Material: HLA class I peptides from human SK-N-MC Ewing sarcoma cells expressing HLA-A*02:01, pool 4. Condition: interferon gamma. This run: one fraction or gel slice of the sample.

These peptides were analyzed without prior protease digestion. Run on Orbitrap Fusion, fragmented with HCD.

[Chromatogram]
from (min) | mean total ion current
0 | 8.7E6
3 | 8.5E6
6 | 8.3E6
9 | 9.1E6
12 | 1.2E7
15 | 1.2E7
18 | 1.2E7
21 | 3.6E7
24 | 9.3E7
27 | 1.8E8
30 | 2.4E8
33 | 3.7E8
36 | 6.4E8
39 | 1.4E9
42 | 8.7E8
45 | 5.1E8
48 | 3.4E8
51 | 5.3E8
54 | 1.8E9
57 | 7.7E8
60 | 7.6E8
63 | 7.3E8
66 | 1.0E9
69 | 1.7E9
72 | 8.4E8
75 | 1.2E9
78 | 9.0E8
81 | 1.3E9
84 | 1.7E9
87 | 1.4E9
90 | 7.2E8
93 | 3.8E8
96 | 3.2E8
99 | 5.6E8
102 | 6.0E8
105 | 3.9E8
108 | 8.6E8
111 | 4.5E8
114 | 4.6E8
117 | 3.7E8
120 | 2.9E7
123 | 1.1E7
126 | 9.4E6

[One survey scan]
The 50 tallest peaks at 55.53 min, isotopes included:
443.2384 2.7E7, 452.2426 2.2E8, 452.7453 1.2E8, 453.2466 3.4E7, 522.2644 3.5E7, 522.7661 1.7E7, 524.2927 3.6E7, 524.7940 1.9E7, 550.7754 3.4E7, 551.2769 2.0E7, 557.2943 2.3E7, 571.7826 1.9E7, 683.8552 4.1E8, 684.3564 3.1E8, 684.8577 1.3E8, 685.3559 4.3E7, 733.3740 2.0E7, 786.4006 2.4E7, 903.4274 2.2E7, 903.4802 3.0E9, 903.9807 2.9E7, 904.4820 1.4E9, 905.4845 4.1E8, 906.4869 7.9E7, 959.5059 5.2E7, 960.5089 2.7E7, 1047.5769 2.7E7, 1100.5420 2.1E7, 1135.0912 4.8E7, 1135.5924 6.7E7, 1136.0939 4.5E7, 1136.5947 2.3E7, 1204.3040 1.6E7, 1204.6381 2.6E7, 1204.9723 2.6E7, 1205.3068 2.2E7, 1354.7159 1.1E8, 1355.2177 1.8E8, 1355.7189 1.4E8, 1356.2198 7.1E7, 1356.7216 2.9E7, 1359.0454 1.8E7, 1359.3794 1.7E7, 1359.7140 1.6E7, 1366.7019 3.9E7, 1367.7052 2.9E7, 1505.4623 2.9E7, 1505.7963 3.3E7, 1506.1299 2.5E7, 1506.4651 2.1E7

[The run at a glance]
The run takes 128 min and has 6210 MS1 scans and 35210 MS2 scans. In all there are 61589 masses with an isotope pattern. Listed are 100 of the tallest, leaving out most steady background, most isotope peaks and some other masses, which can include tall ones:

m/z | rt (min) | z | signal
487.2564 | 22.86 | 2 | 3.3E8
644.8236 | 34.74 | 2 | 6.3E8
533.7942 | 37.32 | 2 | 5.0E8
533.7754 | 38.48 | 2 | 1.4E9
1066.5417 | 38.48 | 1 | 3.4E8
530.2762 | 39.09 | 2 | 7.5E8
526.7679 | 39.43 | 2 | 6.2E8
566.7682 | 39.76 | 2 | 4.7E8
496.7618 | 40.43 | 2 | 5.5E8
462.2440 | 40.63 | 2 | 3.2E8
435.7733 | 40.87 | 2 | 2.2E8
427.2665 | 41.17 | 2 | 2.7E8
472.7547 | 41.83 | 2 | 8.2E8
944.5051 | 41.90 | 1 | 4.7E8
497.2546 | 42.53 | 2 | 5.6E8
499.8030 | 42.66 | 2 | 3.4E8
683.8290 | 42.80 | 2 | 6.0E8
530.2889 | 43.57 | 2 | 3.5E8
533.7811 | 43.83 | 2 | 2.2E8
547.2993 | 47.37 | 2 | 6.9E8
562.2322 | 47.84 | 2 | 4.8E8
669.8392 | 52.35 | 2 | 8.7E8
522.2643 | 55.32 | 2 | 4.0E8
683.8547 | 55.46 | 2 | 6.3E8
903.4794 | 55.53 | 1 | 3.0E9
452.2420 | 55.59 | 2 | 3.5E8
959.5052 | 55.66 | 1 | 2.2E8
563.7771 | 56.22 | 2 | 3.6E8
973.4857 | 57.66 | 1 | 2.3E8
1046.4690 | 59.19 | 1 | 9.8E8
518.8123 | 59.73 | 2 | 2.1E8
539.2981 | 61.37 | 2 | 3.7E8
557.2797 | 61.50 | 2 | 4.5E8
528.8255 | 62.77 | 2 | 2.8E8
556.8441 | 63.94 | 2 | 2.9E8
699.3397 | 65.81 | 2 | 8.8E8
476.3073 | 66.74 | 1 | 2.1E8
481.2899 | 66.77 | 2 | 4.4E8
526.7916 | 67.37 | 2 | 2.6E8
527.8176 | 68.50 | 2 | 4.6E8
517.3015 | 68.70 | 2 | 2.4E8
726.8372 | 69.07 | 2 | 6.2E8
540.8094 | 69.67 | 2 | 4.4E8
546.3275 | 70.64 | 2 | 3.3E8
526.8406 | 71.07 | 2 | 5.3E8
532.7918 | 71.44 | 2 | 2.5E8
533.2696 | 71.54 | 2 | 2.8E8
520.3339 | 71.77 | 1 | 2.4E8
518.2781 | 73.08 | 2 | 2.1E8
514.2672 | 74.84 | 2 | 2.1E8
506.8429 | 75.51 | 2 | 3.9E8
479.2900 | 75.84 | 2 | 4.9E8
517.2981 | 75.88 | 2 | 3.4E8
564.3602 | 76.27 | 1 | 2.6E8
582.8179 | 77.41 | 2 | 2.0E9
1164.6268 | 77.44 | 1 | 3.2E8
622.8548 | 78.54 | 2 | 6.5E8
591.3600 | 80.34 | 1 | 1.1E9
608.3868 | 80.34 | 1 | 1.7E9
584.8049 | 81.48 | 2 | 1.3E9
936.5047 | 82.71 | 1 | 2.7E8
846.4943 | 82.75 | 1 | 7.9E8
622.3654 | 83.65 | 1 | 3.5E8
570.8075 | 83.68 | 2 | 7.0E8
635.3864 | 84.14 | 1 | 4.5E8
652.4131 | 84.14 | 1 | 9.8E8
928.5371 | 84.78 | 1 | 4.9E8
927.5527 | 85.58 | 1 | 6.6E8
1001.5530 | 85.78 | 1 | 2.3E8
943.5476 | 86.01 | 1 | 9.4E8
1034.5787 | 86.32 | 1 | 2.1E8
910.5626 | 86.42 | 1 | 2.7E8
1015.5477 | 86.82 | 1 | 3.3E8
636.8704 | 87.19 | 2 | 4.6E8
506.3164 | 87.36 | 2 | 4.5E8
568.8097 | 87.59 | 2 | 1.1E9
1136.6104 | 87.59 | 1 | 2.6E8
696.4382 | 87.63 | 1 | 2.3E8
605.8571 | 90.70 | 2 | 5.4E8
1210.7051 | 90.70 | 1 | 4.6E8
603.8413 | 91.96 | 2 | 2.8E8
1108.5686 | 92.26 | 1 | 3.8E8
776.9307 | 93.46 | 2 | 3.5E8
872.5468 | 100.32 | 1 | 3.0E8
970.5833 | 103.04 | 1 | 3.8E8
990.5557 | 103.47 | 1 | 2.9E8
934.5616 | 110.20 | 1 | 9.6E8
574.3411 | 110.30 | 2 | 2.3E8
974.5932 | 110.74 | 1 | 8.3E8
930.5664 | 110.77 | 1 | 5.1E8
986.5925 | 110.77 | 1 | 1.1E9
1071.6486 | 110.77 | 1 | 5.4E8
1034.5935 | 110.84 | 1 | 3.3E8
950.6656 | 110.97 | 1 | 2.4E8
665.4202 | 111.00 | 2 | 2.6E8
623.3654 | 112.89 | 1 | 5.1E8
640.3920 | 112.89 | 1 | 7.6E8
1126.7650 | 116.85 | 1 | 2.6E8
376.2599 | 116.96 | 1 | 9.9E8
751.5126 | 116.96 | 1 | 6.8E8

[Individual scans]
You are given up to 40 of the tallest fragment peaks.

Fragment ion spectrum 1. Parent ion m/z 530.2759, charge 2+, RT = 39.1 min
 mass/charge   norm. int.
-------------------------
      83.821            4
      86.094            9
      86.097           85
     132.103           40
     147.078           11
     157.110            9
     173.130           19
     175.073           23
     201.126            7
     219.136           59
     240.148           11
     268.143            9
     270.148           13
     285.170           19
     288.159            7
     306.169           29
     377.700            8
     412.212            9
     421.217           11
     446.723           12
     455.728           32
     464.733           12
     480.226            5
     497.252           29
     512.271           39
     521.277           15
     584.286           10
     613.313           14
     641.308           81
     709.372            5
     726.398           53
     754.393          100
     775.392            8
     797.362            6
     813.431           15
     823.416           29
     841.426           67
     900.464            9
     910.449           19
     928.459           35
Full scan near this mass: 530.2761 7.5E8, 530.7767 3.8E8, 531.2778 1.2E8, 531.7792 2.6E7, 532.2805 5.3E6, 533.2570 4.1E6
Proposed peptides: {"RQPDSGISSI": 0.99}
Protein: Dolichyl-diphosphooligosaccharide--protein glycosyltransferase subunit 1 (RPN1, P04843)
Interpreted peaks: 754.393: b7, 86.097: immonium L/I, 641.308: b6, 841.426: b8, 219.136: y2, 726.398: a7, 132.103: y1, 928.459: b9, 455.728: b9-18^2, 823.416: b8-18, 306.169: y3, 497.252: b4, 175.073: internal-SS, 285.170: b2, 910.449: b9-18, 521.277: precursor-18^2, 813.431: a8, 613.313: a6, 464.733: b9^2, 147.078: internal-SS-28, 421.217: b8^2, 584.286: b5, 412.212: b8-18^2, 900.464: a9, 268.143: b2-17, 377.700: b7^2, 775.392: y8, 288.159: y3-18, 201.126: y2-18, 480.226: b4-17

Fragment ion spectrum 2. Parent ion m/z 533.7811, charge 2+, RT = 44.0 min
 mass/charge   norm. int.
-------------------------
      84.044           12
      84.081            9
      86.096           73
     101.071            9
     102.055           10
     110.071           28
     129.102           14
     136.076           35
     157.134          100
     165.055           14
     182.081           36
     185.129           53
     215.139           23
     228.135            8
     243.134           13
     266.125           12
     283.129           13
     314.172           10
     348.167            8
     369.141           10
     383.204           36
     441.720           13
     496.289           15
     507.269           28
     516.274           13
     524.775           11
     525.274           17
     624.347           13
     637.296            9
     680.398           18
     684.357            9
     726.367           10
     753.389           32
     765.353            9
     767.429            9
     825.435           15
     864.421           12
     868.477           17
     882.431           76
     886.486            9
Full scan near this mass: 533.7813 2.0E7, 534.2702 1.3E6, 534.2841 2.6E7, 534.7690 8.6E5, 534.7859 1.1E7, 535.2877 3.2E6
Proposed peptides: {"ALEEQLHQV": 0.99}
Protein: Keratin, type I cytoskeletal 28 (KRT28, Q7Z3Y7) (or a close relative), a common contaminant
Interpreted peaks: 157.134: a2, 882.431: y7, 86.096: immonium L/I, 185.129: b2, 383.204: y3, 753.389: y6, 110.071: immonium H, 507.269: internal-QLHQ, 215.139: internal-LE-28, 496.289: y4, 624.347: y5, 441.720: y7^2, 243.134: internal-LE, 266.125: internal-HQ, 84.044: immonium E-18, 864.421: y7-18, 524.775: precursor-18^2, 102.055: immonium E, 314.172: b3, 684.357: b6, 101.071: immonium Q, 228.135: y2-18

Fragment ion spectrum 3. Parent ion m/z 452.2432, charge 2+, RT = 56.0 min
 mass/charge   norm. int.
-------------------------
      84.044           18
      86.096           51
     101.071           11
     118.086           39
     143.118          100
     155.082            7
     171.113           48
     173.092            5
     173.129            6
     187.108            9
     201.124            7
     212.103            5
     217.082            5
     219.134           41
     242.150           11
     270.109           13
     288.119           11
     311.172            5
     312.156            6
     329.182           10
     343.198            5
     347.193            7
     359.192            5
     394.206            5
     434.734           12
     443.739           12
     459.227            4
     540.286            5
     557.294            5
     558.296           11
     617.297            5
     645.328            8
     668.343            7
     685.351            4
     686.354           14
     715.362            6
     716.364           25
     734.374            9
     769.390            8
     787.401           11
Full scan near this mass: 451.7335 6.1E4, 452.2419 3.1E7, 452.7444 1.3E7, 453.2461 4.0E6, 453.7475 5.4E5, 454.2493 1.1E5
Proposed peptides: {"GLATDVQTV": 0.99}
Protein: Proteasome subunit beta type-3 (PSMB3, P49720)
Interpreted peaks: 143.118: a2, 86.096: immonium L/I, 171.113: b2, 219.134: y2, 118.086: y1, 84.044: immonium Q-17, 270.109: internal-ATD-18, 101.071: immonium Q, 288.119: internal-ATD, 242.150: b3, 329.182: y3-18, 347.193: y3, 155.082: internal-AT-18, 201.124: y2-18, 715.362: y7-18, 217.082: internal-TD, 173.092: internal-AT, 557.294: b6, 343.198: b4, 685.351: b7

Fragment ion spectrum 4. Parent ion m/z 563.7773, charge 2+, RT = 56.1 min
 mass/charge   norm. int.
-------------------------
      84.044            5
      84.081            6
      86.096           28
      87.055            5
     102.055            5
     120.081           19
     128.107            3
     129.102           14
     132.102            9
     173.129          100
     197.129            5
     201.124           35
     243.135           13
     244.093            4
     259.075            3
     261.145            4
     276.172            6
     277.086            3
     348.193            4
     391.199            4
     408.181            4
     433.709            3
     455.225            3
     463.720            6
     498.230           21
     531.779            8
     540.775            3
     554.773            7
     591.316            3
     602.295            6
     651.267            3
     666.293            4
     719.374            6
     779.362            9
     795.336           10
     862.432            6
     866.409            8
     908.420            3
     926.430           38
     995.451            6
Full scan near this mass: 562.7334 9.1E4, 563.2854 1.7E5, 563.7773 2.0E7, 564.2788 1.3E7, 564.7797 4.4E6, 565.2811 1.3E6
Proposed peptides: {"SLFKDQM(+15.99)EL": 0.99}
Protein: Importin-8 (IPO8, O15397)
Interpreted peaks: 173.129: a2, 926.430: y7, 201.124: b2, 86.096: immonium L/I, 498.230: b8^2, 120.081: immonium F, 243.135: y2-18, 132.102: y1, 779.362: y6, 531.779: precursor-64^2, 866.409: b7, 554.773: precursor-18^2, 995.451: b8, 862.432: y7-64, 84.081: immonium K-17, 719.374: b6, 463.720: y7^2, 276.172: internal-FK, 102.055: immonium E, 84.044: immonium E-18, 348.193: b3, 408.181: y3, 261.145: y2, 391.199: internal-FKD, 244.093: internal-DQ, 908.420: y7-18, 651.267: y5, 591.316: b5, 277.086: internal-M(+15.99)E, 433.709: b7^2, 259.075: internal-M(+15.99)E-18

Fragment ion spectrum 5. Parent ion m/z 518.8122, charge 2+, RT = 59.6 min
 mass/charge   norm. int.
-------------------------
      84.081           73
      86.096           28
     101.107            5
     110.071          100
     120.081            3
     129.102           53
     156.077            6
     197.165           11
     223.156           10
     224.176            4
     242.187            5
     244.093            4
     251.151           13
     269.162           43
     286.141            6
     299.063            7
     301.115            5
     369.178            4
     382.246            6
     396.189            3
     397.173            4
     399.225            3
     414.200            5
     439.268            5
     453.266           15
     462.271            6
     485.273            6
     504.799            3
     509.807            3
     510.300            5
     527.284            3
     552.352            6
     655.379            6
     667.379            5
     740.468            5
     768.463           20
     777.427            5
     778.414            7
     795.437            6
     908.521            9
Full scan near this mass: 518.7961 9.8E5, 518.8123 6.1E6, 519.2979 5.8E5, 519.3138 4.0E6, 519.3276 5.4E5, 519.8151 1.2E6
Proposed peptides: {"KLQDGLLHI": 0.99}
Protein: Metalloproteinase inhibitor 1 (TIMP1, P01033)
Interpreted peaks: 110.071: immonium H, 84.081: immonium K-17, 269.162: y2, 86.096: immonium L/I, 768.463: b7, 453.266: b8^2, 251.151: y2-18, 908.521: y8, 778.414: y7-17, 552.352: y5, 795.437: y7, 382.246: y3, 286.141: internal-DGL, 655.379: b6, 485.273: b4, 414.200: internal-LQDG, 510.300: precursor-17^2, 242.187: b2, 777.427: y7-18, 101.107: a1, 301.115: internal-QDG, 667.379: y6, 740.468: a7, 224.176: b2-18, 244.093: internal-QD, 509.807: precursor-18^2, 399.225: internal-DGLL

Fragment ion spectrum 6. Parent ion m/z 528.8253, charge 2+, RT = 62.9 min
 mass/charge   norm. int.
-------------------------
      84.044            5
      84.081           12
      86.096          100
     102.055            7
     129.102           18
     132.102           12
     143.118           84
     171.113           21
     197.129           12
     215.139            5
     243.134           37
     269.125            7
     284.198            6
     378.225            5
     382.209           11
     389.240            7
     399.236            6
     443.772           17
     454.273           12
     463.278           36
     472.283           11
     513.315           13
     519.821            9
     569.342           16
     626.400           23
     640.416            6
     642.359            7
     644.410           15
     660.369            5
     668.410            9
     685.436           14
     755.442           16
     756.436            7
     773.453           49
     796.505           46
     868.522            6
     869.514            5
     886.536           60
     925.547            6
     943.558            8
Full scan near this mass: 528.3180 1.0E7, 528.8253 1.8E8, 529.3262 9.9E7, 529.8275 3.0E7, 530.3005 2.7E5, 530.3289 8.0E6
Proposed peptides: {"GLLERVKEL": 0.99}
Protein: Vigilin (HDLBP, Q00341)
Interpreted peaks: 86.096: immonium L/I, 143.118: a2, 886.536: y7, 773.453: y6, 796.505: b7, 243.134: y2-18, 463.278: b8^2, 626.400: y5-18, 171.113: b2, 443.772: y7^2, 755.442: y6-18, 569.342: b5, 644.410: y5, 513.315: internal-ERVK, 132.102: y1, 84.081: immonium K-17, 454.273: b8-18^2, 668.410: b6, 519.821: precursor-18^2, 102.055: immonium E, 389.240: y3, 640.416: a6, 399.236: internal-LER, 868.522: y7-18, 284.198: b3, 925.547: b8, 84.044: immonium E-18, 378.225: y6-18^2, 869.514: y7-17

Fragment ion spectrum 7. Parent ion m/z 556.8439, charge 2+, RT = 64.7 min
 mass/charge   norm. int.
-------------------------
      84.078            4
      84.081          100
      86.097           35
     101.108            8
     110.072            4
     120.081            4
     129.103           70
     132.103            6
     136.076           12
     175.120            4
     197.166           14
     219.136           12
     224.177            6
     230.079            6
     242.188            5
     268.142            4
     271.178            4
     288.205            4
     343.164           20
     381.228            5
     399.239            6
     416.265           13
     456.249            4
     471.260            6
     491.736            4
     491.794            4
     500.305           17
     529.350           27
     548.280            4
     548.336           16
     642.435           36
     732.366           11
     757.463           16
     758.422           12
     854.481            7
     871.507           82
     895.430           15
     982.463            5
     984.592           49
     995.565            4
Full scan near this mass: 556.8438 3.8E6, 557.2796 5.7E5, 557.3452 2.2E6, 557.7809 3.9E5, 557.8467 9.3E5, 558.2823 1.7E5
Proposed peptides: {"KLNDLIQRL": 0.99}
Protein: Coatomer subunit alpha (COPA, P53621)
Interpreted peaks: 84.081: immonium K-17, 871.507: y7, 984.592: y8, 642.435: y5, 86.097: immonium L/I, 529.350: y4, 343.164: internal-LND, 757.463: y6, 548.336: precursor-17^2, 416.265: y3, 101.108: a1, 854.481: y7-17, 132.103: y1, 224.177: b2-18, 399.239: y3-17, 230.079: internal-ND, 471.260: b4, 242.188: b2, 288.205: y2, 456.249: internal-LNDL, 271.178: y2-17

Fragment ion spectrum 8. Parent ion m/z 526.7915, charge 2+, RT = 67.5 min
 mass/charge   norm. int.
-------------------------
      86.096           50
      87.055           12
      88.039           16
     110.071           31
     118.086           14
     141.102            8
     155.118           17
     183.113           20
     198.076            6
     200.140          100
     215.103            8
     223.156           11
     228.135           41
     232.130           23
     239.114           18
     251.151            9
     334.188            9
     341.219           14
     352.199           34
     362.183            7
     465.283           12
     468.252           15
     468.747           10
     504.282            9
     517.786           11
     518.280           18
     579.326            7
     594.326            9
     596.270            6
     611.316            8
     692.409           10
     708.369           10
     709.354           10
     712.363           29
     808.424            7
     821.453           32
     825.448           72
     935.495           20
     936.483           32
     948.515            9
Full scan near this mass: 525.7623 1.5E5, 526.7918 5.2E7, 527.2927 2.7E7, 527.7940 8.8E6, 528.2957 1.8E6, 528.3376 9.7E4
Proposed peptides: {"NLLTHIENV": 0.99}
Protein: PHD finger protein 20-like protein 1 (PHF20L1, A8MW92)
Interpreted peaks: 200.140: a2, 825.448: y7, 86.096: immonium L/I, 228.135: b2, 352.199: internal-LTH, 821.453: b7, 110.071: immonium H, 712.363: y6, 232.130: y2, 935.495: b8, 239.114: internal-TH, 518.280: precursor-17^2, 468.252: b8^2, 118.086: y1, 341.219: b3, 87.055: a1, 465.283: internal-LLTH, 517.786: precursor-18^2, 223.156: internal-HI-28, 692.409: b6, 334.188: internal-LTH-18, 251.151: internal-HI, 611.316: y5, 215.103: y2-17, 808.424: y7-17, 579.326: b5

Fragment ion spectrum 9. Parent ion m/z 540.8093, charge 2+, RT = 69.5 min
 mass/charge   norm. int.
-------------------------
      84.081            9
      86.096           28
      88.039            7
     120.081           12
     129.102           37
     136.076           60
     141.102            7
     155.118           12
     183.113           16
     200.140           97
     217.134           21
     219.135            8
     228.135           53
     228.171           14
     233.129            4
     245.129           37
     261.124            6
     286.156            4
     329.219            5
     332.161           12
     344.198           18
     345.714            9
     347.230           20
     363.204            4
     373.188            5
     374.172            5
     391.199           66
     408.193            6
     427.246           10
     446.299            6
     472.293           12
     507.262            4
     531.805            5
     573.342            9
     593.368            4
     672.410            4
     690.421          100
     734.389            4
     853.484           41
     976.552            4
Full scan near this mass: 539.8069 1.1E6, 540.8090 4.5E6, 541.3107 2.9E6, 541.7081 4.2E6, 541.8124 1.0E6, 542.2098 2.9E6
Proposed peptides: {"NLYPFVKTV": 0.99}
Protein: Bifunctional purine biosynthesis protein ATIC (ATIC, P31939)
Interpreted peaks: 690.421: y6, 200.140: a2, 391.199: b3, 136.076: immonium Y, 228.135: b2, 853.484: y7, 245.129: internal-PF, 86.096: immonium L/I, 217.134: internal-PF-28, 347.230: y3, 344.198: internal-PFV, 228.171: internal-VK, 120.081: immonium F, 472.293: internal-PFVK, 427.246: y7^2, 84.081: immonium K-17, 345.714: y6^2, 573.342: internal-PFVKT, 219.135: y2, 408.193: internal-YPF, 261.124: internal-YP, 446.299: y4, 531.805: precursor-18^2, 373.188: b3-18, 374.172: b3-17, 329.219: y3-18, 507.262: internal-YPFV, 734.389: b6, 363.204: a3, 672.410: y6-18, 593.368: y5, 233.129: internal-YP-28

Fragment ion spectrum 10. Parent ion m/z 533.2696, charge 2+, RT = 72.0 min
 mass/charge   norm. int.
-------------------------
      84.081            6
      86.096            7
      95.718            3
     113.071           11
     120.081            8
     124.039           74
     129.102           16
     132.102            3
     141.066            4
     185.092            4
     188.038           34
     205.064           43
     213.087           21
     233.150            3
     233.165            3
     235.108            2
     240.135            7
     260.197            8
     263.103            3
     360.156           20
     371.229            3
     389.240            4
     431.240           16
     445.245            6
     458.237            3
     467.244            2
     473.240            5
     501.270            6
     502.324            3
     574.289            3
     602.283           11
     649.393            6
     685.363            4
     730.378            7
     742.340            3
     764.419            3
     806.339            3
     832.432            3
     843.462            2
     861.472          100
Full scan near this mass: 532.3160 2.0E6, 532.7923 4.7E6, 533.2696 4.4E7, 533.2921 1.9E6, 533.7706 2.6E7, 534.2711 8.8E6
Proposed peptides: {"GM(+15.99)PDFLEKL": 0.99}
Protein: StAR-related lipid transfer protein 7, mitochondrial (STARD7, Q9NQZ5)
Interpreted peaks: 861.472: y7, 205.064: b2, 213.087: internal-PD, 360.156: internal-PDF, 431.240: y7^2, 602.283: internal-PDFLE, 260.197: y2, 120.081: immonium F, 730.378: internal-PDFLEK, 86.096: immonium L/I, 84.081: immonium K-17, 649.393: y5, 501.270: precursor-64^2, 473.240: internal-PDFL, 141.066: b2-64, 389.240: y3, 185.092: internal-PD-28, 764.419: y6, 806.339: b7, 132.102: y1, 263.103: internal-DF, 502.324: y4, 371.229: y3-18, 742.340: b7-64, 843.462: y7-18, 235.108: internal-DF-28

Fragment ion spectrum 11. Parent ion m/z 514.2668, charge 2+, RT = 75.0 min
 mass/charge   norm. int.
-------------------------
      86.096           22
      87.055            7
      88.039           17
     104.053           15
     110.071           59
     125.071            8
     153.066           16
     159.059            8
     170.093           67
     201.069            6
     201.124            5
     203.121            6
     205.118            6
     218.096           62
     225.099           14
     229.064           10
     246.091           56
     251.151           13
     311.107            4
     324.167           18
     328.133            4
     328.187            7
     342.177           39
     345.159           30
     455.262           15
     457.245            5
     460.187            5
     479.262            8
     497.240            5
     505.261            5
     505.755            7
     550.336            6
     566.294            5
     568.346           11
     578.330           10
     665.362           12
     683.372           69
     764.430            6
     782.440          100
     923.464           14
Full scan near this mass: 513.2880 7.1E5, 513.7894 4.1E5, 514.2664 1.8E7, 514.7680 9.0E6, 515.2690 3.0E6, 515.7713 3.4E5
Proposed peptides: {"NMVDIIHSV": 0.99}
Protein: Propionyl-CoA carboxylase beta chain, mitochondrial (PCCB, P05166)
Interpreted peaks: 782.440: y7, 683.372: y6, 218.096: a2, 110.071: immonium H, 246.091: b2, 342.177: y3, 345.159: b3, 86.096: immonium L/I, 324.167: y3-18, 88.039: immonium D, 455.262: y4, 104.053: immonium M, 225.099: internal-HS, 251.151: internal-IH, 665.362: y6-18, 568.346: y5, 229.064: b2-17, 479.262: internal-DIIH, 328.187: internal-VDI, 505.755: precursor-17^2, 87.055: a1, 550.336: y5-18, 764.430: y7-18, 205.118: y2, 505.261: precursor-18^2, 457.245: y8^2, 460.187: b4, 328.133: b3-17

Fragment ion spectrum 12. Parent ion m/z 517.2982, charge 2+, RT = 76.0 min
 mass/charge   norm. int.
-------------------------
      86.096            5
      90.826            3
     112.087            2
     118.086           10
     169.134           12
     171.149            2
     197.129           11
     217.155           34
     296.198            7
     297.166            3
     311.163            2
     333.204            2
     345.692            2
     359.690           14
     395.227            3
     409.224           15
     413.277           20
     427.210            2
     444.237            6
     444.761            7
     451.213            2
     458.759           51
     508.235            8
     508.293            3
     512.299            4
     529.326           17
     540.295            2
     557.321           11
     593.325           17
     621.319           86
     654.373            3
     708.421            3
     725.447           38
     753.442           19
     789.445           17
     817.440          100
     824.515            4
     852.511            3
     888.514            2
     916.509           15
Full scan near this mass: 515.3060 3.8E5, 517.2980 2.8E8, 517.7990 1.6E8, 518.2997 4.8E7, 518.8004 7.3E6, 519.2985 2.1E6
Proposed peptides: {"RM(+15.99)FGIPVVV": 0.99}
Protein: C-1-tetrahydrofolate synthase, cytoplasmic (MTHFD1, P11586)
Interpreted peaks: 817.440: b7, 621.319: b5, 458.759: b8^2, 217.155: y2, 413.277: y4, 753.442: b7-64, 593.325: a5, 789.445: a7, 916.509: b8, 409.224: b7^2, 359.690: b6^2, 169.134: internal-PV-28, 197.129: internal-PV, 557.321: b5-64, 118.086: y1, 508.235: b4, 296.198: internal-PVV, 444.237: b4-64, 86.096: immonium L/I, 852.511: b8-64, 654.373: b6-64, 508.293: precursor-18^2, 888.514: a8, 311.163: b5^2, 451.213: b3, 112.087: immonium R-17

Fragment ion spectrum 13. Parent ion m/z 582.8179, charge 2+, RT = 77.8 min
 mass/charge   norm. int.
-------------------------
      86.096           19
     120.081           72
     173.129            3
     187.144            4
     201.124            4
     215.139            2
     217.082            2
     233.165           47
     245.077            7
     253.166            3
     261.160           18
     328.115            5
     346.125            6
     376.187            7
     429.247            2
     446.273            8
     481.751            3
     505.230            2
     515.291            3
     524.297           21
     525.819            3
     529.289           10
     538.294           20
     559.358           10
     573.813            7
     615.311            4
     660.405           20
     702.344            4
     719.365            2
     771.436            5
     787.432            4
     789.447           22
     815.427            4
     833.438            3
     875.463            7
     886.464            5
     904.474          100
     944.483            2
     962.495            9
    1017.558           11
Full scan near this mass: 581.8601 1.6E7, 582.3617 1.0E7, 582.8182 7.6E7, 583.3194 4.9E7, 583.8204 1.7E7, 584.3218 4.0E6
Proposed peptides: {"FLDETLRSLA": 0.99}
Protein: GDNF family receptor alpha-2 (GFRA2, O00451)
Interpreted peaks: 904.474: y8, 120.081: immonium F, 233.165: a2, 789.447: y7, 660.405: y6, 538.294: b9^2, 86.096: immonium L/I, 261.160: b2, 1017.558: y9, 529.289: b9-18^2, 559.358: y5, 962.495: b8, 446.273: y4, 376.187: b3, 875.463: b7, 573.813: precursor-18^2, 245.077: internal-DE, 346.125: internal-DET, 328.115: internal-DET-18, 886.464: y8-18, 771.436: y7-18, 187.144: internal-TL-28, 201.124: internal-SL, 481.751: b8^2, 173.129: internal-SL-28, 215.139: internal-TL, 719.365: b6, 217.082: internal-DE-28, 944.483: b8-18, 429.247: y4-17, 505.230: b4

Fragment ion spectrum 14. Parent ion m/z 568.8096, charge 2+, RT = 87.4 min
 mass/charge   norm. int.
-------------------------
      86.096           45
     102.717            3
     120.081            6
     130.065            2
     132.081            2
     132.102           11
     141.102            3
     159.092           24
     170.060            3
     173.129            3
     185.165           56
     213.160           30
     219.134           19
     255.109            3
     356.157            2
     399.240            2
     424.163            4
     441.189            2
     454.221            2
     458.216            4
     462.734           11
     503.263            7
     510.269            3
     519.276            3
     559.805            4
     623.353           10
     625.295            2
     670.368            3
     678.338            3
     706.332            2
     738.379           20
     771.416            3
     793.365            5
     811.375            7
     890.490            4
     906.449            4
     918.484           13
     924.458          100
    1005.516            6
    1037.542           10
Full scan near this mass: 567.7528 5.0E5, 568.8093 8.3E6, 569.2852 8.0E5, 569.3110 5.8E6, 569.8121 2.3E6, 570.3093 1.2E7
Proposed peptides: {"VLWDRTFSL": 0.99}
Protein: Signal transducer and activator of transcription 1-alpha/beta (STAT1, P42224)
Interpreted peaks: 924.458: y7, 185.165: a2, 86.096: immonium L/I, 213.160: b2, 159.092: immonium W, 738.379: y6, 219.134: y2, 918.484: b7, 462.734: y7^2, 132.102: y1, 1037.542: y8, 623.353: y5, 503.263: b8^2, 120.081: immonium F, 1005.516: b8, 559.805: precursor-18^2, 906.449: y7-18, 890.490: a7, 458.216: internal-WDR, 771.416: b6, 510.269: y8-18^2, 670.368: b5, 519.276: y8^2, 454.221: y7-17^2, 399.240: b3

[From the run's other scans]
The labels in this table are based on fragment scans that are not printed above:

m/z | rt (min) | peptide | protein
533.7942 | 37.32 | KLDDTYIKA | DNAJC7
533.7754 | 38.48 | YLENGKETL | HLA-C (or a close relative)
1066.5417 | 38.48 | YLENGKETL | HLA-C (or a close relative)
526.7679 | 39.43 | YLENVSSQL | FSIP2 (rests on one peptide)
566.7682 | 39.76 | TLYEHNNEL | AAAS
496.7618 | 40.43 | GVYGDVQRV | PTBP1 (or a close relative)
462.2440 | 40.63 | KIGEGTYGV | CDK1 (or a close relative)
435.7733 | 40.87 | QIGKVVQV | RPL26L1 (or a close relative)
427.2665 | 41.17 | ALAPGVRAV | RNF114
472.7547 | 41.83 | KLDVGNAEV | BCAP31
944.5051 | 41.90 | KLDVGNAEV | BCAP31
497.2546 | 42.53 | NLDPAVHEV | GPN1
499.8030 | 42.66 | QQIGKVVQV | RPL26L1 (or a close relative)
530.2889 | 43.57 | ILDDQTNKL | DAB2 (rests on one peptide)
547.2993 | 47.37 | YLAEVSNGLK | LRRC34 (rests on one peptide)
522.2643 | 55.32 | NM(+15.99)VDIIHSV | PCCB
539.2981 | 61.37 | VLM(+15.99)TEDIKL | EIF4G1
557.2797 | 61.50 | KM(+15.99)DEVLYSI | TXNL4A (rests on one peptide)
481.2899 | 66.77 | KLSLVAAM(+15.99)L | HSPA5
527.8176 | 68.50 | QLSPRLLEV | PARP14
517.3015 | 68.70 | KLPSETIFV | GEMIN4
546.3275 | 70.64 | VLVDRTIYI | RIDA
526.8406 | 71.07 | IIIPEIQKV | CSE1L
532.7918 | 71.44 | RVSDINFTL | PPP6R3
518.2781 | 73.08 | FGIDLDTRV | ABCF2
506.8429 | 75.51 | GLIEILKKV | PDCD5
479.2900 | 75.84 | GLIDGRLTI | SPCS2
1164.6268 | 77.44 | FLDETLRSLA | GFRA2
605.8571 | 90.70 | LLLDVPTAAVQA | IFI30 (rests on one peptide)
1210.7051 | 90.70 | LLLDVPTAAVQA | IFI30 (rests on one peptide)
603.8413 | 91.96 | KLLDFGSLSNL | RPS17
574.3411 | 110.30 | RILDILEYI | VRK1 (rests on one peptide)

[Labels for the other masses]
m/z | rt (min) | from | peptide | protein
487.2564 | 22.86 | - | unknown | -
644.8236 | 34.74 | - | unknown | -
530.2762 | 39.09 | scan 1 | RQPDSGISSI | RPN1
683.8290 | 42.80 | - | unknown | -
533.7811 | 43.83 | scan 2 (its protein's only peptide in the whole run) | ALEEQLHQV | KRT28 (or a close relative), a contaminant (rests on one peptide)
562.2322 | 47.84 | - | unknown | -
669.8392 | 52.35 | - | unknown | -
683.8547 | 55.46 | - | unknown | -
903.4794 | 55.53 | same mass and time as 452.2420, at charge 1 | GLATDVQTV | PSMB3
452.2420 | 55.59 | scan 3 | GLATDVQTV | PSMB3
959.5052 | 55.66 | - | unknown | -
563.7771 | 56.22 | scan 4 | SLFKDQM(+15.99)EL | IPO8
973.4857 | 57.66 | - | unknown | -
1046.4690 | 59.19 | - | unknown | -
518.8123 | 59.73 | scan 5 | KLQDGLLHI | TIMP1
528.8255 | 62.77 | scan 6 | GLLERVKEL | HDLBP
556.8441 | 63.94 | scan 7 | KLNDLIQRL | COPA
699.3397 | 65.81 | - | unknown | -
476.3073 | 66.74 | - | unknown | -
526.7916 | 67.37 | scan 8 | NLLTHIENV | PHF20L1
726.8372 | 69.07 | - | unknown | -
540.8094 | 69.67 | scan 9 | NLYPFVKTV | ATIC
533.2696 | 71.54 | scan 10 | GM(+15.99)PDFLEKL | STARD7
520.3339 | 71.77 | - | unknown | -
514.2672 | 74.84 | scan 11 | NMVDIIHSV | PCCB
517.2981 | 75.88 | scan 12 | RM(+15.99)FGIPVVV | MTHFD1
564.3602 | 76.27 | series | likely an ethoxylated polymer, one of a series with steps of C2H4O | -
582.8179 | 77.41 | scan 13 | FLDETLRSLA | GFRA2
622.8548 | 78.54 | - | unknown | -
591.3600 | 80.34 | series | likely an ethoxylated polymer, one of a series with steps of C2H4O | -
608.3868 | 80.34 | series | likely an ethoxylated polymer, one of a series with steps of C2H4O | -
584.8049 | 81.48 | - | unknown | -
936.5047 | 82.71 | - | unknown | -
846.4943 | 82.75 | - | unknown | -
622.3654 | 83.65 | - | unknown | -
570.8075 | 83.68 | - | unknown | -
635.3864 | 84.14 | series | likely an ethoxylated polymer, one of a series with steps of C2H4O | -
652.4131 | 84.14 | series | likely an ethoxylated polymer, one of a series with steps of C2H4O | -
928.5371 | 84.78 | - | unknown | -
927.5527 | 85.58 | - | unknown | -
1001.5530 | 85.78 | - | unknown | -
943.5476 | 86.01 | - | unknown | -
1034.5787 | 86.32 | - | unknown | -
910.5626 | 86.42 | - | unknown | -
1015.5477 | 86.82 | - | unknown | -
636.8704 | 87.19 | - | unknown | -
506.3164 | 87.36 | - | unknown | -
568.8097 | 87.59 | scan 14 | VLWDRTFSL | STAT1
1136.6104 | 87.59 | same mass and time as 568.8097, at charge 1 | VLWDRTFSL | STAT1
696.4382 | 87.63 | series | likely an ethoxylated polymer, one of a series with steps of C2H4O | -
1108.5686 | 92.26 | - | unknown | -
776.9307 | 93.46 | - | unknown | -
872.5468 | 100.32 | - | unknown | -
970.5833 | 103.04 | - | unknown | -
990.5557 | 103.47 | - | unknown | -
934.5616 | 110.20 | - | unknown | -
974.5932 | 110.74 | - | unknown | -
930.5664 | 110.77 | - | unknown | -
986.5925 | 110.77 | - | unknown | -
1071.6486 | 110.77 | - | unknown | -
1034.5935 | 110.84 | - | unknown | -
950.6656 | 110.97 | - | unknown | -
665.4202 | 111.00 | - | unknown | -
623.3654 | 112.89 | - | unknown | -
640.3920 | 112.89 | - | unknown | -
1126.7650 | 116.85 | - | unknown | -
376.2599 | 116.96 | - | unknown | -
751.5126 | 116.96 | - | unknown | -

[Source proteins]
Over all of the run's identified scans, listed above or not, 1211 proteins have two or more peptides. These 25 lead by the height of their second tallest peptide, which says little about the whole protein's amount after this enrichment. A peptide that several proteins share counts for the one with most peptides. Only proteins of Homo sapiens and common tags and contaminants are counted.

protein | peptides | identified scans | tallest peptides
Ribosomal protein uL24-like (RPL26L1, Q9UNX3) (or a close relative) | 2 | 15 | 3.4E8 2.2E8
Signal transducer and activator of transcription 1-alpha/beta (STAT1, P42224) | 10 | 83 | 1.1E9 1.3E8 1.8E7
Coatomer subunit alpha (COPA, P53621) | 2 | 15 | 2.9E8 9.7E7
DNA-dependent protein kinase catalytic subunit (PRKDC, P78527) | 15 | 46 | 1.5E8 9.3E7 3.0E7
Signal peptidase complex subunit 2 (SPCS2, Q15005) | 3 | 27 | 4.9E8 9.1E7 7.4E5
26S proteasome non-ATPase regulatory subunit 2 (PSMD2, Q13200) | 4 | 29 | 1.9E8 6.0E7 1.2E7
Chromodomain-helicase-DNA-binding protein 3 (CHD3, Q12873) | 2 | 5 | 2.4E8 5.6E7
Proteasome subunit alpha type-4 (PSMA4, P25789) | 6 | 26 | 8.5E7 5.3E7 1.3E7
Pre-mRNA-processing-splicing factor 8 (PRPF8, Q6P2Q9) | 10 | 24 | 5.1E7 4.8E7 1.2E7
Cytoplasmic dynein 1 heavy chain 1 (DYNC1H1, Q14204) | 21 | 44 | 7.0E7 4.5E7 2.5E7
Signal transducer and activator of transcription 3 (STAT3, P40763) | 7 | 23 | 5.1E7 4.3E7 3.5E7
Elongation factor 2 (EEF2, P13639) | 9 | 25 | 4.7E7 3.3E7 1.3E7
Clathrin heavy chain 1 (CLTC, Q00610) | 11 | 26 | 3.9E7 3.2E7 1.6E7
Small ribosomal subunit protein eS17 (RPS17, P08708) | 2 | 15 | 2.8E8 3.2E7
HLA class I histocompatibility antigen, C alpha chain (HLA-C, P10321) | 3 | 51 | 1.4E9 3.1E7 1.1E7
Nck-associated protein 1-like (NCKAP1L, P55160) | 10 | 26 | 1.3E8 3.0E7 9.8E6
Intraflagellar transport protein 172 homolog (IFT172, Q9UG01) | 3 | 11 | 1.1E8 2.9E7 5.3E5
ORM1-like protein 2 (ORMDL2, Q53FV1) | 4 | 13 | 1.1E8 2.8E7 1.7E6
26S proteasome non-ATPase regulatory subunit 3 (PSMD3, O43242) | 3 | 3 | 6.1E7 2.6E7 2.4E6
DNA mismatch repair protein Msh6 (MSH6, P52701) | 7 | 29 | 1.3E8 2.5E7 1.3E7
Heat shock cognate 71 kDa protein (HSPA8, P11142) | 6 | 24 | 3.1E7 2.5E7 1.1E7
Dihydropyrimidinase-related protein 2 (DPYSL2, Q16555) | 4 | 17 | 1.1E8 2.5E7 2.7E6
Heterogeneous nuclear ribonucleoproteins C1/C2 (HNRNPC, P07910) (or a close relative) | 3 | 37 | 6.4E7 2.2E7 3.6E5
TIP41-like protein (TIPRL, O75663) | 3 | 27 | 1.1E8 2.1E7 8.1E6
Heat shock protein 105 kDa (HSPH1, Q92598) | 5 | 19 | 1.3E8 2.1E7 4.9E6